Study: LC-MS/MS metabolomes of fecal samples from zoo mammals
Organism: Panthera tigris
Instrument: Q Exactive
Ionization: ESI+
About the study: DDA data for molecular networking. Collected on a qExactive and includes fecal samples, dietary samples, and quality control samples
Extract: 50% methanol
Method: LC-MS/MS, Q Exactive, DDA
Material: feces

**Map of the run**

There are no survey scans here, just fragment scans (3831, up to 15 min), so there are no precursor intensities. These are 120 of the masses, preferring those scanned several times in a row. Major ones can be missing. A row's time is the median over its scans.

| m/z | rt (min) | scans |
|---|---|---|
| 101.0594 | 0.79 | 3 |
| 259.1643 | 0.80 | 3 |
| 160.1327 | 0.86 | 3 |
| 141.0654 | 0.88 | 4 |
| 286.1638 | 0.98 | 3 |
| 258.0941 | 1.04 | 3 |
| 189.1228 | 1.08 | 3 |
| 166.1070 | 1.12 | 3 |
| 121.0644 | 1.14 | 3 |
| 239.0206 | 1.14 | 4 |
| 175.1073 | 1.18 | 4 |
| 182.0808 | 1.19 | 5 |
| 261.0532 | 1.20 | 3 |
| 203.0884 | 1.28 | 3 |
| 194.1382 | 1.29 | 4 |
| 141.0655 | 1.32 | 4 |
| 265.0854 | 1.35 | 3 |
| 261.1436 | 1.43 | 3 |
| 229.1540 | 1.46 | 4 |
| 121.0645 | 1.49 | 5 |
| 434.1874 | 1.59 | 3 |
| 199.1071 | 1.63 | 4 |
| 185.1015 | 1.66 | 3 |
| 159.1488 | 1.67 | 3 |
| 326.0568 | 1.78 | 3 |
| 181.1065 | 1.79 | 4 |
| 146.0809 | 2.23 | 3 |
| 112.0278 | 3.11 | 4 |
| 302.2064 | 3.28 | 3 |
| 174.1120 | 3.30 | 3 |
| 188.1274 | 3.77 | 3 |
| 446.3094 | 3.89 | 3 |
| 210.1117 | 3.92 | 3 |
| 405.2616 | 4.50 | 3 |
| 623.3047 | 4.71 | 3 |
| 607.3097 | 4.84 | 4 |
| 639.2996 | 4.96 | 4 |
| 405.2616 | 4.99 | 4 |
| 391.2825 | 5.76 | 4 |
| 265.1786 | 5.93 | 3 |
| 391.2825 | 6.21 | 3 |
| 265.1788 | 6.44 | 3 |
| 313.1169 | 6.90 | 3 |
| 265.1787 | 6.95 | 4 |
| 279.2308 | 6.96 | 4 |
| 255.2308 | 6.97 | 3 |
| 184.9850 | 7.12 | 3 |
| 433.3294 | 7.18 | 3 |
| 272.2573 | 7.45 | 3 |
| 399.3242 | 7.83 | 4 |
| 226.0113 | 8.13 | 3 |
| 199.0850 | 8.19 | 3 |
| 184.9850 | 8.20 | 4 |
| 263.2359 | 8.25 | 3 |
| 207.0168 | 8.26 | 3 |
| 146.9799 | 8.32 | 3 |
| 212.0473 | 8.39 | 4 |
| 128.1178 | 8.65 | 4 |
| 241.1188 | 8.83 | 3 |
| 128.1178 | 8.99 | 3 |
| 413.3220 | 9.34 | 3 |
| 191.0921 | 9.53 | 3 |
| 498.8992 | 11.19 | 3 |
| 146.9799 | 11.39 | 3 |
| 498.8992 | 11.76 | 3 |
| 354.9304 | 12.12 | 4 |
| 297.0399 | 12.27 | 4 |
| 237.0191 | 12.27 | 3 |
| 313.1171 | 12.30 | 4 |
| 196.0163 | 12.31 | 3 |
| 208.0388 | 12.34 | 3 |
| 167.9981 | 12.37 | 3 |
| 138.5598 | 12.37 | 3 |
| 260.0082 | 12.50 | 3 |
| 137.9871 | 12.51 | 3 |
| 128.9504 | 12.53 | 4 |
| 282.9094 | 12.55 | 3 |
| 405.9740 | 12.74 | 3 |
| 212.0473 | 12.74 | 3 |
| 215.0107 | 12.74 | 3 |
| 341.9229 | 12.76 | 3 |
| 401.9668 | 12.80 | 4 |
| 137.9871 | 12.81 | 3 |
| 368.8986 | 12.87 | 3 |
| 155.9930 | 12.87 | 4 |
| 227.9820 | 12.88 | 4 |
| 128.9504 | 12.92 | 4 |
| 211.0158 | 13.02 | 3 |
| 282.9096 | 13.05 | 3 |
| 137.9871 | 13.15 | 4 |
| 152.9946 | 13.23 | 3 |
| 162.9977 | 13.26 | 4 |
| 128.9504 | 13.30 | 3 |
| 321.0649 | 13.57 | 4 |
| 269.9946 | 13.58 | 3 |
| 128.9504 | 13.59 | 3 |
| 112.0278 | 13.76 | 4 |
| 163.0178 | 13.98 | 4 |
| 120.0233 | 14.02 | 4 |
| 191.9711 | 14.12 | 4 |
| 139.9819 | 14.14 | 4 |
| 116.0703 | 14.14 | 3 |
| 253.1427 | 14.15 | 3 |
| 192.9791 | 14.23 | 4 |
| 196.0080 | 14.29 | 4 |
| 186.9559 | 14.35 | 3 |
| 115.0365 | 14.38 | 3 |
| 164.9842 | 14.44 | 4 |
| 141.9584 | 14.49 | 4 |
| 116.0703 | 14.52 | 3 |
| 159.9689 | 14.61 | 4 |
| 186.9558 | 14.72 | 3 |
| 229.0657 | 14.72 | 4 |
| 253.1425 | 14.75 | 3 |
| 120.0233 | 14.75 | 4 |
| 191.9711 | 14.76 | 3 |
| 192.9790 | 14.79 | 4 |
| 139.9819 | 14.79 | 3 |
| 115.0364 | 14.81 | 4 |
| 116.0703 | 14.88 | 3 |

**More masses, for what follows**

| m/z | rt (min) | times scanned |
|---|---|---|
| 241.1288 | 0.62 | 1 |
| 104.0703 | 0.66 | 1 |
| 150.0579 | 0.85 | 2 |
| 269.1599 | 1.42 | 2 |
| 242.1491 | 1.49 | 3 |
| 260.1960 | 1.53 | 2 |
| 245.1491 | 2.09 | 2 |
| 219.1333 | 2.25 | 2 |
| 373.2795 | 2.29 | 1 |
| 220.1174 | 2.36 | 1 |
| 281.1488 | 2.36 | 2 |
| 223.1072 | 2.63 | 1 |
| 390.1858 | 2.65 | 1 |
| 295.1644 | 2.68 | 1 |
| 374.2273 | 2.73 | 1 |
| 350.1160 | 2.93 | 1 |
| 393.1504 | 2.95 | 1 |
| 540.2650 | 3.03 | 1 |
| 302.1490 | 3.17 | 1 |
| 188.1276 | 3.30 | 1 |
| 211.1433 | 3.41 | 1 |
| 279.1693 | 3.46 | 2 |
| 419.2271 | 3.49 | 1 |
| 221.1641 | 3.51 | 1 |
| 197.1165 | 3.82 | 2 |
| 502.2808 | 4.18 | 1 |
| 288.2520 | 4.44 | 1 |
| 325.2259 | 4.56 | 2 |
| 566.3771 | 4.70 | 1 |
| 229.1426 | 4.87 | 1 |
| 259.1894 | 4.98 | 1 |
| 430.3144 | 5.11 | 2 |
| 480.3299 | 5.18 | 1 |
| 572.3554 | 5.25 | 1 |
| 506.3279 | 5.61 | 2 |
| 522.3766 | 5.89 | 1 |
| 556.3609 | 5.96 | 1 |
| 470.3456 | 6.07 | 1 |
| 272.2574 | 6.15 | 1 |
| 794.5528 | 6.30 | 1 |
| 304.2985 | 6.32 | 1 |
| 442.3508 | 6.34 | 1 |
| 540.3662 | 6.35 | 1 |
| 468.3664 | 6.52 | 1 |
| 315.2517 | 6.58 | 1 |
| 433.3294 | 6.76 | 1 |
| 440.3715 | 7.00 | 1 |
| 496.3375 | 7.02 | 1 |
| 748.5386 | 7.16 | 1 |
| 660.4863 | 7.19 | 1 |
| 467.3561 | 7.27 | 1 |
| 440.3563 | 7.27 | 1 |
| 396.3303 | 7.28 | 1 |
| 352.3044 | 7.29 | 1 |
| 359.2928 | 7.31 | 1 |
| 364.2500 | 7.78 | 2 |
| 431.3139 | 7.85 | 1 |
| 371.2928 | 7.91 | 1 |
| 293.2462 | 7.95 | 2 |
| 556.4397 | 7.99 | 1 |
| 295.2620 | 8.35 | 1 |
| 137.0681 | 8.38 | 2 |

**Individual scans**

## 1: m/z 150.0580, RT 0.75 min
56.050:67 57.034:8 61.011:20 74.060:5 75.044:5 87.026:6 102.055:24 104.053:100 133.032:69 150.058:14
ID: [M+H]+ of Methionine (C5H11NO2S); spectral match. CSCCC(N)C(=O)O. (Organic acids and derivatives / Carboxylic acids and derivatives).
Peak assignments: 150.058 C5H12NO2S+ precursor; 133.032 C5H9O2S+ loss of NH3; 104.053 C4H10NS+ loss of CH2O2; 102.055 C4H8NO2+ loss of CH4S; 87.026 C4H7S+ loss of CH5NO2; 74.060 C3H8NO+ loss of C2H4OS; 61.011 C2H5S+ loss of C3H7NO2; 56.050 C3H6N+ loss of C2H6O2S

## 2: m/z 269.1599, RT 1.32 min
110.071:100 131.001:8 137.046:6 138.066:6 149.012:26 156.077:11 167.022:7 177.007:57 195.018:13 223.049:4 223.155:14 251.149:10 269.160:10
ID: [M+H]+ of C12H20N4O3; a weak lead is Histidinyl-Isoleucine, CCC(C)C(NC(=O)C(N)Cc1c[nH]cn1)C(=O)O or something close to it. (p = 0.54). Likely class: Carboxylic acids and derivatives.
Peak assignments: 269.160 C12H21N4O3+ precursor; 223.155 C11H19N4O+ loss of CH2O2; 156.077 C6H10N3O2+; 138.066 C6H8N3O+; 137.046 C5H5N4O+; 110.071 C5H8N3+

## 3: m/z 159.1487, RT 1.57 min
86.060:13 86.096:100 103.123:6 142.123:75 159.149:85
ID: Putatively C3:0 Cadaverine (C8H18N2O, [M+H]+): CCC(=O)NCCCCCN.
Peak assignments: 159.149 C8H19N2O+ precursor; 142.123 C8H16NO+ loss of NH3; 103.123 C5H15N2+ loss of C3H4O; 86.096 C5H12N+ loss of C3H7NO; 86.060 C4H8NO+ loss of C4H11N

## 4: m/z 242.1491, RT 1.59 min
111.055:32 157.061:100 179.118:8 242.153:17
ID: Likely leuhistin, CC(C)CC(N)C(O)(Cc1c[nH]cn1)C(=O)O (C11H19N3O3, [M+H]+). (p = 0.72).
Peak assignments: 179.118 C10H15N2O+ loss of CH5NO2; 157.061 C6H9N2O3+ loss of C5H11N; 111.055 C5H7N2O+
Structure candidates for C11H19N3O3 [M+H]+, most likely first: leuhistin, CC(C)CC(N)C(O)(Cc1c[nH]cn1)C(=O)O 72%; other 28%

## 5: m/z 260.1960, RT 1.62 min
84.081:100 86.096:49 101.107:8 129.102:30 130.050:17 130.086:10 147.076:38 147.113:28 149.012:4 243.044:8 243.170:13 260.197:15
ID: [M+H]+ of C12H25N3O3: H-Lys-Leu-OH, CC(C)CC(NC(=O)C(N)CCCCN)C(=O)O, or an isomer much like it. (p = 0.91). Likely class: Carboxylic acids and derivatives.
Peak assignments: 260.197 C12H26N3O3+ precursor; 243.170 C12H23N2O3+ loss of NH3; 147.113 C6H15N2O2+; 147.076 C5H11N2O3+; 130.086 C6H12NO2+; 130.050 C5H8NO3+; 129.102 C6H13N2O+; 101.107 C5H13N2+; 86.096 C5H12N+; 84.081 C5H10N+
Structure candidates for C12H25N3O3 [M+H]+, most likely first: H-Lys-Leu-OH, CC(C)CC(NC(=O)C(N)CCCCN)C(=O)O 32%; Lysyl-Isoleucine, CCC(C)C(NC(=O)C(N)CCCCN)C(=O)O 4%; other 64%

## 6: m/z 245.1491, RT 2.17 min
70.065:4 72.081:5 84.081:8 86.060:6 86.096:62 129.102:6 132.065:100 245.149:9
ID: [M+H]+ of C11H20N2O4; a weak lead is CC(C)CC(N)C(=O)N1CC(O)CC1C(=O)O or something close to it. (p = 0.69). Likely class: Carboxylic acids and derivatives.
Peak assignments: 245.149 C11H21N2O4+ precursor; 132.065 C5H10NO3+; 129.102 C6H13N2O+; 86.096 C5H12N+; 86.060 C4H8NO+; 84.081 C5H10N+; 72.081 C4H10N+; 70.065 C4H8N+

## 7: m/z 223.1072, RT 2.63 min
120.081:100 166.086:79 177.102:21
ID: Glycyl-L-phenylalanine, C11H14N2O3, [M+H]+, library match (level 2). SMILES NCC(=O)NC(Cc1ccccc1)C(=O)O. Belongs to Carboxylic acids and derivatives.
Peak assignments: 177.102 C10H13N2O+ loss of CH2O2; 166.086 C9H12NO2+ loss of C2H3NO; 120.081 C8H10N+ phenylalanine immonium

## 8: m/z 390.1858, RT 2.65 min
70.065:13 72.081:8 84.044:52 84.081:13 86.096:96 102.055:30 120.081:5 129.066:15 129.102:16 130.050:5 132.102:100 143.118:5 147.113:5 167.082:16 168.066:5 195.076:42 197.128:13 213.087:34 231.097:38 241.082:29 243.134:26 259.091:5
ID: [M+H]+ of C16H27N3O8; a weak lead is Glu-Glu-Leu, CC(C)CC(NC(=O)C(CCC(=O)O)NC(=O)C(N)CCC(=O)O)C(=O)O or something close to it. (p = 0.52). Likely class: Polypeptides.
Peak assignments: 243.134 C11H19N2O4+; 241.082 C10H13N2O5+; 231.097 C9H15N2O5+; 213.087 C9H13N2O4+; 197.128 C10H17N2O2+; 195.076 C9H11N2O3+; 168.066 C8H10NO3+; 167.082 C8H11N2O2+; 147.113 C6H15N2O2+; 143.118 C7H15N2O+; 132.102 C6H14NO2+; 130.050 C5H8NO3+; 129.102 C6H13N2O+; 129.066 C5H9N2O2+; 120.081 C8H10N+; 102.055 C4H8NO2+; 86.096 C5H12N+; 84.081 C5H10N+; 84.044 C4H6NO+; 72.081 C4H10N+; 70.065 C4H8N+
Structure candidates for C16H27N3O8 [M+H]+, most likely first: Glu-Glu-Leu, CC(C)CC(NC(=O)C(CCC(=O)O)NC(=O)C(N)CCC(=O)O)C(=O)O 34%; Glu-Glu-Ile, CCC(C)C(NC(=O)C(CCC(=O)O)NC(=O)C(N)CCC(=O)O)C(=O)O 10%; other 56%

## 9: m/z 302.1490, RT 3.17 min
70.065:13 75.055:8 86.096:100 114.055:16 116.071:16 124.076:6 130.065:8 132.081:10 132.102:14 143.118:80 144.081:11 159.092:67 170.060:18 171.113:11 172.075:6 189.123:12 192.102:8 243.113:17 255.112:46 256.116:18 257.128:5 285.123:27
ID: [M+H]+ of C16H19N3O3; probably trp-pro, NC(Cc1c[nH]c2ccccc12)C(=O)N1CCCC1C(=O)O or a near isomer. (p = 0.76). Likely class: Carboxylic acids and derivatives.
Peak assignments: 285.123 C16H17N2O3+ loss of NH3; 257.128 C15H17N2O2+ loss of CH3NO; 255.112 C15H15N2O2+ loss of CH5NO; 243.113 C14H15N2O2+ loss of C2H5NO; 192.102 C11H14NO2+; 172.075 C11H10NO+; 171.113 C8H15N2O2+; 170.060 C11H8NO+; 159.092 C10H11N2+; 144.081 C10H10N+; 143.118 C7H15N2O+; 132.102 C6H14NO2+; 132.081 C9H10N+; 130.065 C9H8N+; 124.076 C7H10NO+; 116.071 C5H10NO2+; 114.055 C5H8NO2+; 86.096 C5H12N+; 75.055 C2H7N2O+; 70.065 C4H8N+

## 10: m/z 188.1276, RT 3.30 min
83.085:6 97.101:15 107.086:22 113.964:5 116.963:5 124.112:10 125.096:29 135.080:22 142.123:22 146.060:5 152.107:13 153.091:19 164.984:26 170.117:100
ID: [M+H]+ of C9H17NO3; best candidate, uncertain: 9-amino-9-oxononanoic acid, NC(=O)CCCCCCCC(=O)O. (p = 0.52). Likely class: Fatty Acyls.
Peak assignments: 170.117 C9H16NO2+ loss of H2O; 153.091 C9H13O2+ loss of H2O + NH3; 152.107 C9H14NO+ loss of 2 H2O; 142.123 C8H16NO+ loss of CH2O2; 135.080 C9H11O+ loss of 2 H2O + NH3; 125.096 C8H13O+ loss of CH5NO2; 124.112 C8H14N+ loss of CH2O2 + H2O; 107.086 C8H11+; 97.101 C7H13+ loss of C2H5NO3; 83.085 C6H11+
Structure candidates for C9H17NO3 [M+H]+, most likely first: 9-amino-9-oxononanoic acid, NC(=O)CCCCCCCC(=O)O 52%; 8-amino-7-oxononanoic acid, CC(N)C(=O)CCCCCC(=O)O 7%; 8-amino-2-methyl-8-oxooctanoic acid, CC(CCCCCC(N)=O)C(=O)O 5%; other 36%

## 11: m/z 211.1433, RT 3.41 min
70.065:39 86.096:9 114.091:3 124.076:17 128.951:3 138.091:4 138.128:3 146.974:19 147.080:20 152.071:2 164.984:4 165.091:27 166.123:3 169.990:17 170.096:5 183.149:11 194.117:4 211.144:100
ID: [M+H]+ of C11H18N2O2; probably Cyclo(proline-leucine), CC(C)CC1NC(=O)C2CCCN2C1=O or a near isomer. (p = 0.81). Likely class: Carboxylic acids and derivatives.
Peak assignments: 211.144 C11H19N2O2+ precursor; 194.117 C11H16NO2+ loss of NH3; 183.149 C10H19N2O+ loss of CO; 166.123 C10H16NO+ loss of CH3NO; 165.091 C10H13O2+ loss of CH6N2; 152.071 C8H10NO2+ loss of C3H9N; 147.080 C10H11O+; 138.128 C9H16N+ loss of C2H3NO2; 138.091 C8H12NO+ loss of C3H7NO; 124.076 C7H10NO+ loss of C4H9NO; 114.091 C6H12NO+ loss of C5H7NO; 86.096 C5H12N+; 70.065 C4H8N+

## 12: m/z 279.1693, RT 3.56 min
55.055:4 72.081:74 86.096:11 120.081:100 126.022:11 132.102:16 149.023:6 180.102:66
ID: [M+H]+ of C15H22N2O3; a weak lead is COC(=O)C(Cc1ccccc1)NC(=O)C(N)C(C)C or something close to it. (p = 0.59). Likely class: Carboxylic acids and derivatives.
Peak assignments: 180.102 C10H14NO2+ loss of C5H9NO; 149.023 C8H5O3+; 132.102 C6H14NO2+; 120.081 C8H10N+; 86.096 C5H12N+; 72.081 C4H10N+; 55.055 C4H7+

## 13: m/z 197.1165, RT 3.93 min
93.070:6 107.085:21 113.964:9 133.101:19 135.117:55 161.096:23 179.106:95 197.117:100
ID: Neutral formula C11H16O3 ([M+H]+); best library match Loliolide, SMILES O=C1C=C2C(C)(C)CC(O)CC2(C)O1. Class: Organoheterocyclic compounds > Benzofurans.
Peak assignments: 197.117 C11H17O3+ precursor; 179.106 C11H15O2+ loss of H2O; 161.096 C11H13O+ loss of 2 H2O; 135.117 C10H15+ loss of CH2O3; 133.101 C10H13+ loss of CH2O2 + H2O; 107.085 C8H11+ loss of C3H6O3; 93.070 C7H9+

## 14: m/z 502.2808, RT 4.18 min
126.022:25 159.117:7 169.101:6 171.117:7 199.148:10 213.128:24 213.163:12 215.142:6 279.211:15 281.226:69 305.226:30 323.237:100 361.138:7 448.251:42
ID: Level 3: C25H43NO7S | [M+H]+ | C1CC2(C)C(CC1O)CC(O)C1C2CC(O)C2(C)C(C(C)CC(=O)NCCS(=O)(=O)O)CCC12 or isomer.
Peak assignments: 448.251 C25H38NO4S+ loss of 3 H2O; 323.237 C23H31O+; 305.226 C23H29+; 213.163 C16H21+; 213.128 C15H17O+; 199.148 C15H19+; 171.117 C13H15+; 169.101 C13H13+; 159.117 C12H15+; 126.022 C2H8NO3S+

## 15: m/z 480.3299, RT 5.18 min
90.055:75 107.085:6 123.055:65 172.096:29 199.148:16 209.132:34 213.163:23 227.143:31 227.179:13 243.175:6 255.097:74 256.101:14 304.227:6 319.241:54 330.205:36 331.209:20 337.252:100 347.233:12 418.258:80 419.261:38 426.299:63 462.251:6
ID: C27H45NO6, [M+H]+: Ala-CA or an isomer (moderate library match). C12C(O)CC3CC(O)CCC3(C)C1CC(O)C1(C)C(C(C)CCC(=O)NC(C)C(=O)O)CCC21.
Peak assignments: 426.299 C27H40NO3+ loss of 3 H2O; 337.252 C24H33O+; 319.241 C24H31+; 227.179 C17H23+; 227.143 C16H19O+; 213.163 C16H21+; 209.132 C16H17+; 199.148 C15H19+; 172.096 C8H14NO3+; 107.085 C8H11+; 90.055 C3H8NO2+

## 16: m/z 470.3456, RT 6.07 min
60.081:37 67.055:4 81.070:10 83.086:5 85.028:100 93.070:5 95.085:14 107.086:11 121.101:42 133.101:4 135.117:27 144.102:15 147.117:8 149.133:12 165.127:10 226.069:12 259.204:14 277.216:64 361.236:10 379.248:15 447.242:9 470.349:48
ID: [M+H]+ of CAR 19:2;O2, C26H47NO6 (rule-based lipid annotation). The places of the oxygens and of any double bond are not determined.
Peak assignments: 470.349 C26H48NO6+ precursor; 277.216 C18H29O2+; 165.127 C11H17O+; 149.133 C11H17+; 147.117 C11H15+; 144.102 C7H14NO2+; 135.117 C10H15+; 133.101 C10H13+; 121.101 C9H13+; 107.086 C8H11+; 95.085 C7H11+; 93.070 C7H9+; 85.028 C4H5O2+; 83.086 C6H11+; 81.070 C6H9+; 67.055 C5H7+; 60.081 C3H10N+

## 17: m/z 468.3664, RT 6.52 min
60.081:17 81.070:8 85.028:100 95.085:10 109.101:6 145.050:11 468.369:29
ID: Level 3: CAR 20:2;O | C27H49NO5 | [M+H]+.
Peak assignments: 468.369 C27H50NO5+ precursor; 145.050 C6H9O4+; 109.101 C8H13+; 95.085 C7H11+; 85.028 C4H5O2+; 81.070 C6H9+; 60.081 C3H10N+

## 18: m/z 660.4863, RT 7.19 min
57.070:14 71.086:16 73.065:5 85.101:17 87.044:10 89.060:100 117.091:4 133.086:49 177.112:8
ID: [M+NH4]+ of C32H66O12; a weak lead is CCCCCCCCCCOCCOCCOCCOCCOCCOCCOCCOCCOCCOCCOCCO or something close to it. (p = 0.61). Likely class: Organooxygen compounds.
Peak assignments: 177.112 C8H17O4+; 133.086 C6H13O3+; 117.091 C6H13O2+; 89.060 C4H9O2+; 87.044 C4H7O2+; 85.101 C6H13+; 73.065 C4H9O+; 71.086 C5H11+; 57.070 C4H9+

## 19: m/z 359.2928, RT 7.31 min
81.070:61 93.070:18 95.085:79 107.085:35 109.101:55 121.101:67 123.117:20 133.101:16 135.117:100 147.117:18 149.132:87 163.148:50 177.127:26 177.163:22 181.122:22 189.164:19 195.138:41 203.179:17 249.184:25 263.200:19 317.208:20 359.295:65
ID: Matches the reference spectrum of Lithocholic acid. Formula C24H40O3, ion [M+H-H2O]+, structure CC(CCC(=O)O)C1CCC2C3CCC4CC(O)CCC4(C)C3CCC12C. (Steroids and steroid derivatives).
Peak assignments: 359.295 C24H39O2+ precursor; 263.200 C17H27O2+ loss of C7H12; 249.184 C16H25O2+; 203.179 C15H23+; 195.138 C12H19O2+; 189.164 C14H21+; 181.122 C11H17O2+; 177.163 C13H21+; 177.127 C12H17O+; 163.148 C12H19+; 149.132 C11H17+; 147.117 C11H15+; 135.117 C10H15+; 133.101 C10H13+; 123.117 C9H15+; 121.101 C9H13+; 109.101 C8H13+; 107.085 C8H11+; 95.085 C7H11+; 93.070 C7H9+; 81.070 C6H9+

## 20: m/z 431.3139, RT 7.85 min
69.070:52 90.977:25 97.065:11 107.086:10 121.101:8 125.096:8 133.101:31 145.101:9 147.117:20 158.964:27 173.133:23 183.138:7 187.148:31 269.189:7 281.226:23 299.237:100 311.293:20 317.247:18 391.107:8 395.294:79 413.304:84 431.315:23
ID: Formula C27H42O4, ion [M+H]+. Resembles Hecogenin (CC1CCC2(OC1)OC1CC3C4CCC5CC(O)CCC5(C)C4CC(=O)C3(C)C1C2C) but not peak for peak; possibly an isomer. Belongs to Lipids and lipid-like molecules / Prenol lipids.
Peak assignments: 431.315 C27H43O4+ precursor; 413.304 C27H41O3+ loss of H2O; 395.294 C27H39O2+ loss of 2 H2O; 317.247 C21H33O2+; 299.237 C21H31O+; 281.226 C21H29+; 187.148 C14H19+; 173.133 C13H17+; 147.117 C11H15+; 145.101 C11H13+; 133.101 C10H13+; 121.101 C9H13+; 107.086 C8H11+; 97.065 C6H9O+

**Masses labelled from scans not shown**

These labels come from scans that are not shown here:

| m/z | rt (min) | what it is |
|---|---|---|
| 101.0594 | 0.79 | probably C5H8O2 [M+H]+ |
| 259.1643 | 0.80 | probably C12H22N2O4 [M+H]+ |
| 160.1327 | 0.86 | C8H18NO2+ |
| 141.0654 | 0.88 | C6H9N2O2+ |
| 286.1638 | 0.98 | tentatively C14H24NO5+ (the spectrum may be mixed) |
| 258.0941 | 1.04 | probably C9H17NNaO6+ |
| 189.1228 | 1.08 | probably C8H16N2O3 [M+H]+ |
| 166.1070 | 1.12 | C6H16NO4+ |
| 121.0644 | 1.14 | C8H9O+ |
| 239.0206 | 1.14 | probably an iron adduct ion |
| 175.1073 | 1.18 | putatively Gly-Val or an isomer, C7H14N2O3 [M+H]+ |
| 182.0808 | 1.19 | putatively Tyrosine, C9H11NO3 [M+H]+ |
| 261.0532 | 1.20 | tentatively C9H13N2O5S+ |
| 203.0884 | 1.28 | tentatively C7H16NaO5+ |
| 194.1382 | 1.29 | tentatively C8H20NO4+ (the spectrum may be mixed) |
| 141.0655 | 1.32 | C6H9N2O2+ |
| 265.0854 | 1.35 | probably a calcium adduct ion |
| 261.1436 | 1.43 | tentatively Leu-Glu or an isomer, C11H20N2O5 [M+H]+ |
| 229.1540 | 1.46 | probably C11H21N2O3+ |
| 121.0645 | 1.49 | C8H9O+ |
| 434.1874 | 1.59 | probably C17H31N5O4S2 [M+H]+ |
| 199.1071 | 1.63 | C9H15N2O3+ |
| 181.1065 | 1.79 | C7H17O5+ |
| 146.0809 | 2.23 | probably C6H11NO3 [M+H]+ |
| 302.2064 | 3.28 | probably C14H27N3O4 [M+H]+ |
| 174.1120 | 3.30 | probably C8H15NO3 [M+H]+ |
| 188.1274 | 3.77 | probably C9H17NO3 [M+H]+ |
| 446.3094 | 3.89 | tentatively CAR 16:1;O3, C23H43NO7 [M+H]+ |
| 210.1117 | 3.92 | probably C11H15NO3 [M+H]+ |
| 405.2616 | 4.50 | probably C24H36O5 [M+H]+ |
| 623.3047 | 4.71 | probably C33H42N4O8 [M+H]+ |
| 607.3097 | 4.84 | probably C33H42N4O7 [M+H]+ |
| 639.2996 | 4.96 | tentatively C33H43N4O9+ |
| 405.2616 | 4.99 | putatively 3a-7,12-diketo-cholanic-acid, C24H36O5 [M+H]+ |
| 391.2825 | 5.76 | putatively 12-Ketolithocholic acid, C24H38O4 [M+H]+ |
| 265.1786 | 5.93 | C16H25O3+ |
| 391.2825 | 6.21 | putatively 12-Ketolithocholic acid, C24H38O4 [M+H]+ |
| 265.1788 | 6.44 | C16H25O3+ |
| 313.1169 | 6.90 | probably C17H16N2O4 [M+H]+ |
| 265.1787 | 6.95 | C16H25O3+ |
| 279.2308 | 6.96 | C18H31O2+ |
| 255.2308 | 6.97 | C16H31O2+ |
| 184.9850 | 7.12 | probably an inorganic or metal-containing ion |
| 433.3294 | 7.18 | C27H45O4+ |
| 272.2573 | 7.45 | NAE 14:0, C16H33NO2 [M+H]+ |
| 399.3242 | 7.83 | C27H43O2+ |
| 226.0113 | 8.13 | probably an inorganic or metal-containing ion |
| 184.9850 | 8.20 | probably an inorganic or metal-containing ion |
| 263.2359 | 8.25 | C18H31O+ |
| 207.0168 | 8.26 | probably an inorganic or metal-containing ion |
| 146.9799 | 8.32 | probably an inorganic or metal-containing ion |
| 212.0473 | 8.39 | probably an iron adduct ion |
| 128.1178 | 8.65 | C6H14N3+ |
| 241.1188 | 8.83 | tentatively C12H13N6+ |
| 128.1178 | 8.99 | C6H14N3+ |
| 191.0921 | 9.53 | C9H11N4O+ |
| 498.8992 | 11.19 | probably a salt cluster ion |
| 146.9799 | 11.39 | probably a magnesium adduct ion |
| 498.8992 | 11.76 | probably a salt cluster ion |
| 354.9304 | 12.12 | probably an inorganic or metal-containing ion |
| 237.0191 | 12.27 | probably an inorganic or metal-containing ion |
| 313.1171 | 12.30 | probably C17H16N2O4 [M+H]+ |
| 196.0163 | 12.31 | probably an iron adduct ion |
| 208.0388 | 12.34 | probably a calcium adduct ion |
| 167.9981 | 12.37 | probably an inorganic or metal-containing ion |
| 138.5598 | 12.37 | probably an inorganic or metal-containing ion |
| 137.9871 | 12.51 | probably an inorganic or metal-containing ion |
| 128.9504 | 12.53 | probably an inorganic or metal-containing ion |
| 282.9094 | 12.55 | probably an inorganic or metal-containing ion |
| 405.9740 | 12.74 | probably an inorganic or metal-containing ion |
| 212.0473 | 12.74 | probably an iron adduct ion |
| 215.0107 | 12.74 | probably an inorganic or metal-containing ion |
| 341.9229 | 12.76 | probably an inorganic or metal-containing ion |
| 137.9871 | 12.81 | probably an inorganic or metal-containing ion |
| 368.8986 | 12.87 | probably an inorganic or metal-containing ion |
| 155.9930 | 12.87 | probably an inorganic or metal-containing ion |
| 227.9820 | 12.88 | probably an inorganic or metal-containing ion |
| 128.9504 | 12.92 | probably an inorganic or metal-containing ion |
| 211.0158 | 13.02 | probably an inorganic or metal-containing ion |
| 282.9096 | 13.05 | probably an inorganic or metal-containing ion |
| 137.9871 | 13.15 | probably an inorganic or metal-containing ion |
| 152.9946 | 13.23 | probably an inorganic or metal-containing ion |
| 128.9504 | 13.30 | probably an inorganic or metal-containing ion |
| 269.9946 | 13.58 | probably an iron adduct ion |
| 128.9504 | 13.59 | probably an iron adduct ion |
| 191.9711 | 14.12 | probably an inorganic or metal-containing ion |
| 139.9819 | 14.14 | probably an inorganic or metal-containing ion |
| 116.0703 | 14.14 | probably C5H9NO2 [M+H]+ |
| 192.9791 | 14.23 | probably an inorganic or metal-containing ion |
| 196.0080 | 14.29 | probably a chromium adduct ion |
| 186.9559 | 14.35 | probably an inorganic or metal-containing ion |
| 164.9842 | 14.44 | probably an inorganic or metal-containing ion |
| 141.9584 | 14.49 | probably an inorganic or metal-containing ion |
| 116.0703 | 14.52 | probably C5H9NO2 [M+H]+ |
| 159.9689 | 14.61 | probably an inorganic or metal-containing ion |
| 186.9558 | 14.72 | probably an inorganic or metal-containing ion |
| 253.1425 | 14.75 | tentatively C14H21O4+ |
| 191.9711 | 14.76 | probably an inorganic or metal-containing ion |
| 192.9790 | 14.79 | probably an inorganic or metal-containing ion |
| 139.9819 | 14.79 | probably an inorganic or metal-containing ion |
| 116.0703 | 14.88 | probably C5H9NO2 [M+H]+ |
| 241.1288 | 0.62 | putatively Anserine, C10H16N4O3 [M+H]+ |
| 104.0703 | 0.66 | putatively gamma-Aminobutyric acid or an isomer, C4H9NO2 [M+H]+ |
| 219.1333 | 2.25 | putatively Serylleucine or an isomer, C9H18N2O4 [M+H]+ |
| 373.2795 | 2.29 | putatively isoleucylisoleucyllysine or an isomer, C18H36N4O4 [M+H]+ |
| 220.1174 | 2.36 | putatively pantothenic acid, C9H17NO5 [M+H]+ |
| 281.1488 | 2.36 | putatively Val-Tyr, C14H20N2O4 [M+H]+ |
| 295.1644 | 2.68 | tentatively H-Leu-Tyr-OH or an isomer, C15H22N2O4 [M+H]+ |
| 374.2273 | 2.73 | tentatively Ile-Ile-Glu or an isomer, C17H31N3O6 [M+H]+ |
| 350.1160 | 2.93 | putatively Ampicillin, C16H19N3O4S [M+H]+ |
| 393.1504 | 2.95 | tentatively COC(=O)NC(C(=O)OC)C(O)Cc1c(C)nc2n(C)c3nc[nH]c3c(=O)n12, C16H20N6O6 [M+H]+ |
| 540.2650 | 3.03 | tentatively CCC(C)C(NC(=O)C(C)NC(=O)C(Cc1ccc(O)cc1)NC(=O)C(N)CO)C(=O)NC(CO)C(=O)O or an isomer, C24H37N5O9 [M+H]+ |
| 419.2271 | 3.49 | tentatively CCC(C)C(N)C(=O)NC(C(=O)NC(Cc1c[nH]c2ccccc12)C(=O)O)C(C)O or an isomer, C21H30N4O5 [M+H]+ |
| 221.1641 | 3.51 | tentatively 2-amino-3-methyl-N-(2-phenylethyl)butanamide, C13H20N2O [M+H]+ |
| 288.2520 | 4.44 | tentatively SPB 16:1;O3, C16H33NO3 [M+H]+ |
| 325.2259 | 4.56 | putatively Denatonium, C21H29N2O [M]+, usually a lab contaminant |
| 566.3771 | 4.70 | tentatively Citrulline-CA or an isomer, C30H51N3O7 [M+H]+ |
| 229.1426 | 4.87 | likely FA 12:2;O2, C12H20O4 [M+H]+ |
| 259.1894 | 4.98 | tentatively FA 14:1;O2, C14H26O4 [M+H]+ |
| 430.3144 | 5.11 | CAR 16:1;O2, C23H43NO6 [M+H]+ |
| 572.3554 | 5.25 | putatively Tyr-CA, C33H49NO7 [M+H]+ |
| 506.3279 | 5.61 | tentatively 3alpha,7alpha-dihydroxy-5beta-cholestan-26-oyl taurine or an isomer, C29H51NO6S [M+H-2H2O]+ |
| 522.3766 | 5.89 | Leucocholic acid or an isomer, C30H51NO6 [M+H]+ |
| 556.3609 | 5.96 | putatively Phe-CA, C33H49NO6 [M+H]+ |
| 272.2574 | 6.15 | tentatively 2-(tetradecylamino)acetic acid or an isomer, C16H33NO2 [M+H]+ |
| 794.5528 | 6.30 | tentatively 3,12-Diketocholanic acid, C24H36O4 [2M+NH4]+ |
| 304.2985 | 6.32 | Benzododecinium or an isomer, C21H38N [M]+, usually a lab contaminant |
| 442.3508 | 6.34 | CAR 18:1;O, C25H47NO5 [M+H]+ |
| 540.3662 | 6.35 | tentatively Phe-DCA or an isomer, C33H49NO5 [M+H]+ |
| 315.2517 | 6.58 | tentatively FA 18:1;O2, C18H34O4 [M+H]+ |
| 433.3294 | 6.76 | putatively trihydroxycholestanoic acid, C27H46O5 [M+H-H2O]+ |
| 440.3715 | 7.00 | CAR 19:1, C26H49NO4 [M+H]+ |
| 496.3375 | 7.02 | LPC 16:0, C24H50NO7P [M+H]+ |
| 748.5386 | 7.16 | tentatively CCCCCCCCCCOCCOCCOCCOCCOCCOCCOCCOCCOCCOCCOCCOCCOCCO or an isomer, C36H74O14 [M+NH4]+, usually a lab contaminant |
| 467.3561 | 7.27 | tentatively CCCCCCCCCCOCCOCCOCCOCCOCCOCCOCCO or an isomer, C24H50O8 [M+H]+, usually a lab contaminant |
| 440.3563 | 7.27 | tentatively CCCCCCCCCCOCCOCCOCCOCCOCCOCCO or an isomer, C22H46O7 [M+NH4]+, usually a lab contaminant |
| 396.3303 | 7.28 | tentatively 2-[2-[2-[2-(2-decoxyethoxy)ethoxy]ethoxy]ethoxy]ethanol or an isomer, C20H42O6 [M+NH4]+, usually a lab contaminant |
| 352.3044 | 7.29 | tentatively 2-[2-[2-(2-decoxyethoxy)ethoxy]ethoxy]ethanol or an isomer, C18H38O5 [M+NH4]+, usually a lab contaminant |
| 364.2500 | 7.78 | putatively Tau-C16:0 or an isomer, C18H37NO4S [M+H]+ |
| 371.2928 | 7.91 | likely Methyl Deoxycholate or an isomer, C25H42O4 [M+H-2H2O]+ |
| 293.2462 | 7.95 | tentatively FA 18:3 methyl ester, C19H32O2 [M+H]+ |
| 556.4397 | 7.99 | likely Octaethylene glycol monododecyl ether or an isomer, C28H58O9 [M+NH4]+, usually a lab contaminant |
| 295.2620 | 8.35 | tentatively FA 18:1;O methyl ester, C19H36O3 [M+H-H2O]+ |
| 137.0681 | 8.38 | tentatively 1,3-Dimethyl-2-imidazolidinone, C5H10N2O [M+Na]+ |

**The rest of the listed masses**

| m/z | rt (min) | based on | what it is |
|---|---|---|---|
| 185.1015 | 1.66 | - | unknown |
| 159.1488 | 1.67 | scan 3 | putatively C3:0 Cadaverine, C8H18N2O [M+H]+ |
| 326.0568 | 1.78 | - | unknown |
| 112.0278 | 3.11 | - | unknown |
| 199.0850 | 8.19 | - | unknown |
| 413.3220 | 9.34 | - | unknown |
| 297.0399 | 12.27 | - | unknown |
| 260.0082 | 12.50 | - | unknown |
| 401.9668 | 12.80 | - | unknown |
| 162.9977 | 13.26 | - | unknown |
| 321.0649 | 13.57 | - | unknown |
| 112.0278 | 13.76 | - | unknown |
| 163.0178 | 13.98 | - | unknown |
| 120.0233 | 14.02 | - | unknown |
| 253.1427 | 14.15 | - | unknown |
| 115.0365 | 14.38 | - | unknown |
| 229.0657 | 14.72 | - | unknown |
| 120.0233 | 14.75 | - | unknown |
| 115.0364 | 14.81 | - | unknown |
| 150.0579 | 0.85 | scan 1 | putatively Methionine, C5H11NO2S [M+H]+ |
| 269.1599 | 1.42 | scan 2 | tentatively Histidinyl-Isoleucine or an isomer, C12H20N4O3 [M+H]+ |
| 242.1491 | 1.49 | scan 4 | likely leuhistin, C11H19N3O3 [M+H]+ |
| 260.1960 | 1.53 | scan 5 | H-Lys-Leu-OH or an isomer, C12H25N3O3 [M+H]+ |
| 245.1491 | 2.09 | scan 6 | tentatively CC(C)CC(N)C(=O)N1CC(O)CC1C(=O)O or an isomer, C11H20N2O4 [M+H]+ |
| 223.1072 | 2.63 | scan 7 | putatively Glycyl-L-phenylalanine, C11H14N2O3 [M+H]+ |
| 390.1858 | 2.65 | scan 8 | tentatively Glu-Glu-Leu or an isomer, C16H27N3O8 [M+H]+ |
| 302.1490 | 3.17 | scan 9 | likely trp-pro or an isomer, C16H19N3O3 [M+H]+ |
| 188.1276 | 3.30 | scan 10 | tentatively 9-amino-9-oxononanoic acid, C9H17NO3 [M+H]+ |
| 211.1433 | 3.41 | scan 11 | likely Cyclo(proline-leucine) or an isomer, C11H18N2O2 [M+H]+ |
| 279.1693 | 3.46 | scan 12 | tentatively COC(=O)C(Cc1ccccc1)NC(=O)C(N)C(C)C or an isomer, C15H22N2O3 [M+H]+ |
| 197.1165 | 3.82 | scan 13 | putatively Loliolide, C11H16O3 [M+H]+ |
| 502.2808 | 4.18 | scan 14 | tentatively CC(CC(=O)NCCS(=O)(=O)O)C1CCC2C3C(O)CC4CC(O)CCC4(C)C3CC(O)C12C or an isomer, C25H43NO7S [M+H]+ |
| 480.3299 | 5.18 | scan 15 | tentatively Ala-CA or an isomer, C27H45NO6 [M+H]+ |
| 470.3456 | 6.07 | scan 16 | CAR 19:2;O2, C26H47NO6 [M+H]+ |
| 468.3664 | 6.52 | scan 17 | CAR 20:2;O, C27H49NO5 [M+H]+ |
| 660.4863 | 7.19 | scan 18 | tentatively CCCCCCCCCCOCCOCCOCCOCCOCCOCCOCCOCCOCCOCCOCCO or an isomer, C32H66O12 [M+NH4]+, usually a lab contaminant |
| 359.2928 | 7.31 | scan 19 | putatively Lithocholic acid, C24H40O3 [M+H-H2O]+ |
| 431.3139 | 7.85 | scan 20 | tentatively Hecogenin or an isomer, C27H42O4 [M+H]+ |

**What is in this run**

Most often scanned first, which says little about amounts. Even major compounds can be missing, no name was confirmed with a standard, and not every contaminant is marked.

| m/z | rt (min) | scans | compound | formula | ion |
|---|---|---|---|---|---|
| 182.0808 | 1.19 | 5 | putatively Tyrosine | C9H11NO3 | [M+H]+ |
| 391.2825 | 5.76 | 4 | putatively 12-Ketolithocholic acid | C24H38O4 | [M+H]+ |
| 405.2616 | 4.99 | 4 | putatively 3a-7,12-diketo-cholanic-acid | C24H36O5 | [M+H]+ |
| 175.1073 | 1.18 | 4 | putatively Gly-Val or an isomer | C7H14N2O3 | [M+H]+ |
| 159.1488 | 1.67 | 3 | putatively C3:0 Cadaverine | C8H18N2O | [M+H]+ |
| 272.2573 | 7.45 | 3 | NAE 14:0 | C16H33NO2 | [M+H]+ |
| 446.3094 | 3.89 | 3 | tentatively CAR 16:1;O3 | C23H43NO7 | [M+H]+ |
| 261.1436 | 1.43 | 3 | tentatively Leu-Glu or an isomer | C11H20N2O5 | [M+H]+ |
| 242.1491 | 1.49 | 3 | likely leuhistin | C11H19N3O3 | [M+H]+ |
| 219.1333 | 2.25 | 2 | putatively Serylleucine or an isomer | C9H18N2O4 | [M+H]+ |
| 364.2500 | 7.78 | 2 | putatively Tau-C16:0 or an isomer | C18H37NO4S | [M+H]+ |
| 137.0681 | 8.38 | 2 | tentatively 1,3-Dimethyl-2-imidazolidinone | C5H10N2O | [M+Na]+ |
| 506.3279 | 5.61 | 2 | tentatively 3alpha,7alpha-dihydroxy-5beta-cholestan-26-oyl taurine or an isomer | C29H51NO6S | [M+H-2H2O]+ |
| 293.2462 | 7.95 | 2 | tentatively FA 18:3 methyl ester | C19H32O2 | [M+H]+ |
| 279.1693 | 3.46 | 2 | tentatively COC(=O)C(Cc1ccccc1)NC(=O)C(N)C(C)C or an isomer | C15H22N2O3 | [M+H]+ |
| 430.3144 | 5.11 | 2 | CAR 16:1;O2 | C23H43NO6 | [M+H]+ |
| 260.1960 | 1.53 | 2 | H-Lys-Leu-OH or an isomer | C12H25N3O3 | [M+H]+ |
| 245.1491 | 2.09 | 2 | tentatively CC(C)CC(N)C(=O)N1CC(O)CC1C(=O)O or an isomer | C11H20N2O4 | [M+H]+ |
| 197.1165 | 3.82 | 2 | putatively Loliolide | C11H16O3 | [M+H]+ |
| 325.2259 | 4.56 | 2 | putatively Denatonium, usually a lab contaminant | C21H29N2O | [M]+ |
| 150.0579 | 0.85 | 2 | putatively Methionine | C5H11NO2S | [M+H]+ |
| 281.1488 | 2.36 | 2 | putatively Val-Tyr | C14H20N2O4 | [M+H]+ |
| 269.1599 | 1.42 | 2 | tentatively Histidinyl-Isoleucine or an isomer | C12H20N4O3 | [M+H]+ |
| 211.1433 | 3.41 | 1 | likely Cyclo(proline-leucine) or an isomer | C11H18N2O2 | [M+H]+ |
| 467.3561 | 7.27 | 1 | tentatively CCCCCCCCCCOCCOCCOCCOCCOCCOCCOCCO or an isomer, usually a lab contaminant | C24H50O8 | [M+H]+ |
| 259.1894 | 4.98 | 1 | tentatively FA 14:1;O2 | C14H26O4 | [M+H]+ |
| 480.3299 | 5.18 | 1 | tentatively Ala-CA or an isomer | C27H45NO6 | [M+H]+ |
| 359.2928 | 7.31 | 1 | putatively Lithocholic acid | C24H40O3 | [M+H-H2O]+ |
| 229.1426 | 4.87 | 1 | likely FA 12:2;O2 | C12H20O4 | [M+H]+ |
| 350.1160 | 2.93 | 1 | putatively Ampicillin | C16H19N3O4S | [M+H]+ |
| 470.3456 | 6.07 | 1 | CAR 19:2;O2 | C26H47NO6 | [M+H]+ |
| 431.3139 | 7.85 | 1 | tentatively Hecogenin or an isomer | C27H42O4 | [M+H]+ |
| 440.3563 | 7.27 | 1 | tentatively CCCCCCCCCCOCCOCCOCCOCCOCCOCCO or an isomer, usually a lab contaminant | C22H46O7 | [M+NH4]+ |
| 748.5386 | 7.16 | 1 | tentatively CCCCCCCCCCOCCOCCOCCOCCOCCOCCOCCOCCOCCOCCOCCOCCOCCO or an isomer, usually a lab contaminant | C36H74O14 | [M+NH4]+ |
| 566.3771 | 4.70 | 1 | tentatively Citrulline-CA or an isomer | C30H51N3O7 | [M+H]+ |
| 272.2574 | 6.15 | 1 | tentatively 2-(tetradecylamino)acetic acid or an isomer | C16H33NO2 | [M+H]+ |
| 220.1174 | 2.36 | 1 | putatively pantothenic acid | C9H17NO5 | [M+H]+ |
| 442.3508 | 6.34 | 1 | CAR 18:1;O | C25H47NO5 | [M+H]+ |
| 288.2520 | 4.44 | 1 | tentatively SPB 16:1;O3 | C16H33NO3 | [M+H]+ |
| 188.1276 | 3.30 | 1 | tentatively 9-amino-9-oxononanoic acid | C9H17NO3 | [M+H]+ |
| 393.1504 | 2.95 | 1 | tentatively COC(=O)NC(C(=O)OC)C(O)Cc1c(C)nc2n(C)c3nc[nH]c3c(=O)n12 | C16H20N6O6 | [M+H]+ |
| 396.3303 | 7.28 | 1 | tentatively 2-[2-[2-[2-(2-decoxyethoxy)ethoxy]ethoxy]ethoxy]ethanol or an isomer, usually a lab contaminant | C20H42O6 | [M+NH4]+ |
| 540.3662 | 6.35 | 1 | tentatively Phe-DCA or an isomer | C33H49NO5 | [M+H]+ |
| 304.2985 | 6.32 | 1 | Benzododecinium or an isomer, usually a lab contaminant | C21H38N | [M]+ |
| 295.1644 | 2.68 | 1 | tentatively H-Leu-Tyr-OH or an isomer | C15H22N2O4 | [M+H]+ |
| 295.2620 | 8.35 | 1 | tentatively FA 18:1;O methyl ester | C19H36O3 | [M+H-H2O]+ |
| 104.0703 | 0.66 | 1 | putatively gamma-Aminobutyric acid or an isomer | C4H9NO2 | [M+H]+ |
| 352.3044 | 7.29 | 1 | tentatively 2-[2-[2-(2-decoxyethoxy)ethoxy]ethoxy]ethanol or an isomer, usually a lab contaminant | C18H38O5 | [M+NH4]+ |
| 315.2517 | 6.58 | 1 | tentatively FA 18:1;O2 | C18H34O4 | [M+H]+ |
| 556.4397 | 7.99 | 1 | likely Octaethylene glycol monododecyl ether or an isomer, usually a lab contaminant | C28H58O9 | [M+NH4]+ |
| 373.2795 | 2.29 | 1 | putatively isoleucylisoleucyllysine or an isomer | C18H36N4O4 | [M+H]+ |
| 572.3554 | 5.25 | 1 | putatively Tyr-CA | C33H49NO7 | [M+H]+ |
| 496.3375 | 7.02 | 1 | LPC 16:0 | C24H50NO7P | [M+H]+ |
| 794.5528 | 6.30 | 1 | tentatively 3,12-Diketocholanic acid | C24H36O4 | [2M+NH4]+ |
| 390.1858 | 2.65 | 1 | tentatively Glu-Glu-Leu or an isomer | C16H27N3O8 | [M+H]+ |
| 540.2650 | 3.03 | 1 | tentatively CCC(C)C(NC(=O)C(C)NC(=O)C(Cc1ccc(O)cc1)NC(=O)C(N)CO)C(=O)NC(CO)C(=O)O or an isomer | C24H37N5O9 | [M+H]+ |
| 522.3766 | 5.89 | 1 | Leucocholic acid or an isomer | C30H51NO6 | [M+H]+ |
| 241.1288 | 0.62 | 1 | putatively Anserine | C10H16N4O3 | [M+H]+ |
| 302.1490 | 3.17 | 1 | likely trp-pro or an isomer | C16H19N3O3 | [M+H]+ |
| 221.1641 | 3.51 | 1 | tentatively 2-amino-3-methyl-N-(2-phenylethyl)butanamide | C13H20N2O | [M+H]+ |
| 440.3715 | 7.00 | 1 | CAR 19:1 | C26H49NO4 | [M+H]+ |
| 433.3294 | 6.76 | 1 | putatively trihydroxycholestanoic acid | C27H46O5 | [M+H-H2O]+ |
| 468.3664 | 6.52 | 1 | CAR 20:2;O | C27H49NO5 | [M+H]+ |
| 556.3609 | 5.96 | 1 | putatively Phe-CA | C33H49NO6 | [M+H]+ |
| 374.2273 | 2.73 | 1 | tentatively Ile-Ile-Glu or an isomer | C17H31N3O6 | [M+H]+ |
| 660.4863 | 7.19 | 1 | tentatively CCCCCCCCCCOCCOCCOCCOCCOCCOCCOCCOCCOCCOCCOCCO or an isomer, usually a lab contaminant | C32H66O12 | [M+NH4]+ |
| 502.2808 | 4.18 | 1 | tentatively CC(CC(=O)NCCS(=O)(=O)O)C1CCC2C3C(O)CC4CC(O)CCC4(C)C3CC(O)C12C or an isomer | C25H43NO7S | [M+H]+ |
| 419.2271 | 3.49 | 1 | tentatively CCC(C)C(N)C(=O)NC(C(=O)NC(Cc1c[nH]c2ccccc12)C(=O)O)C(C)O or an isomer | C21H30N4O5 | [M+H]+ |
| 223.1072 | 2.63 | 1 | putatively Glycyl-L-phenylalanine | C11H14N2O3 | [M+H]+ |
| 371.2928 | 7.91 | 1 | likely Methyl Deoxycholate or an isomer | C25H42O4 | [M+H-2H2O]+ |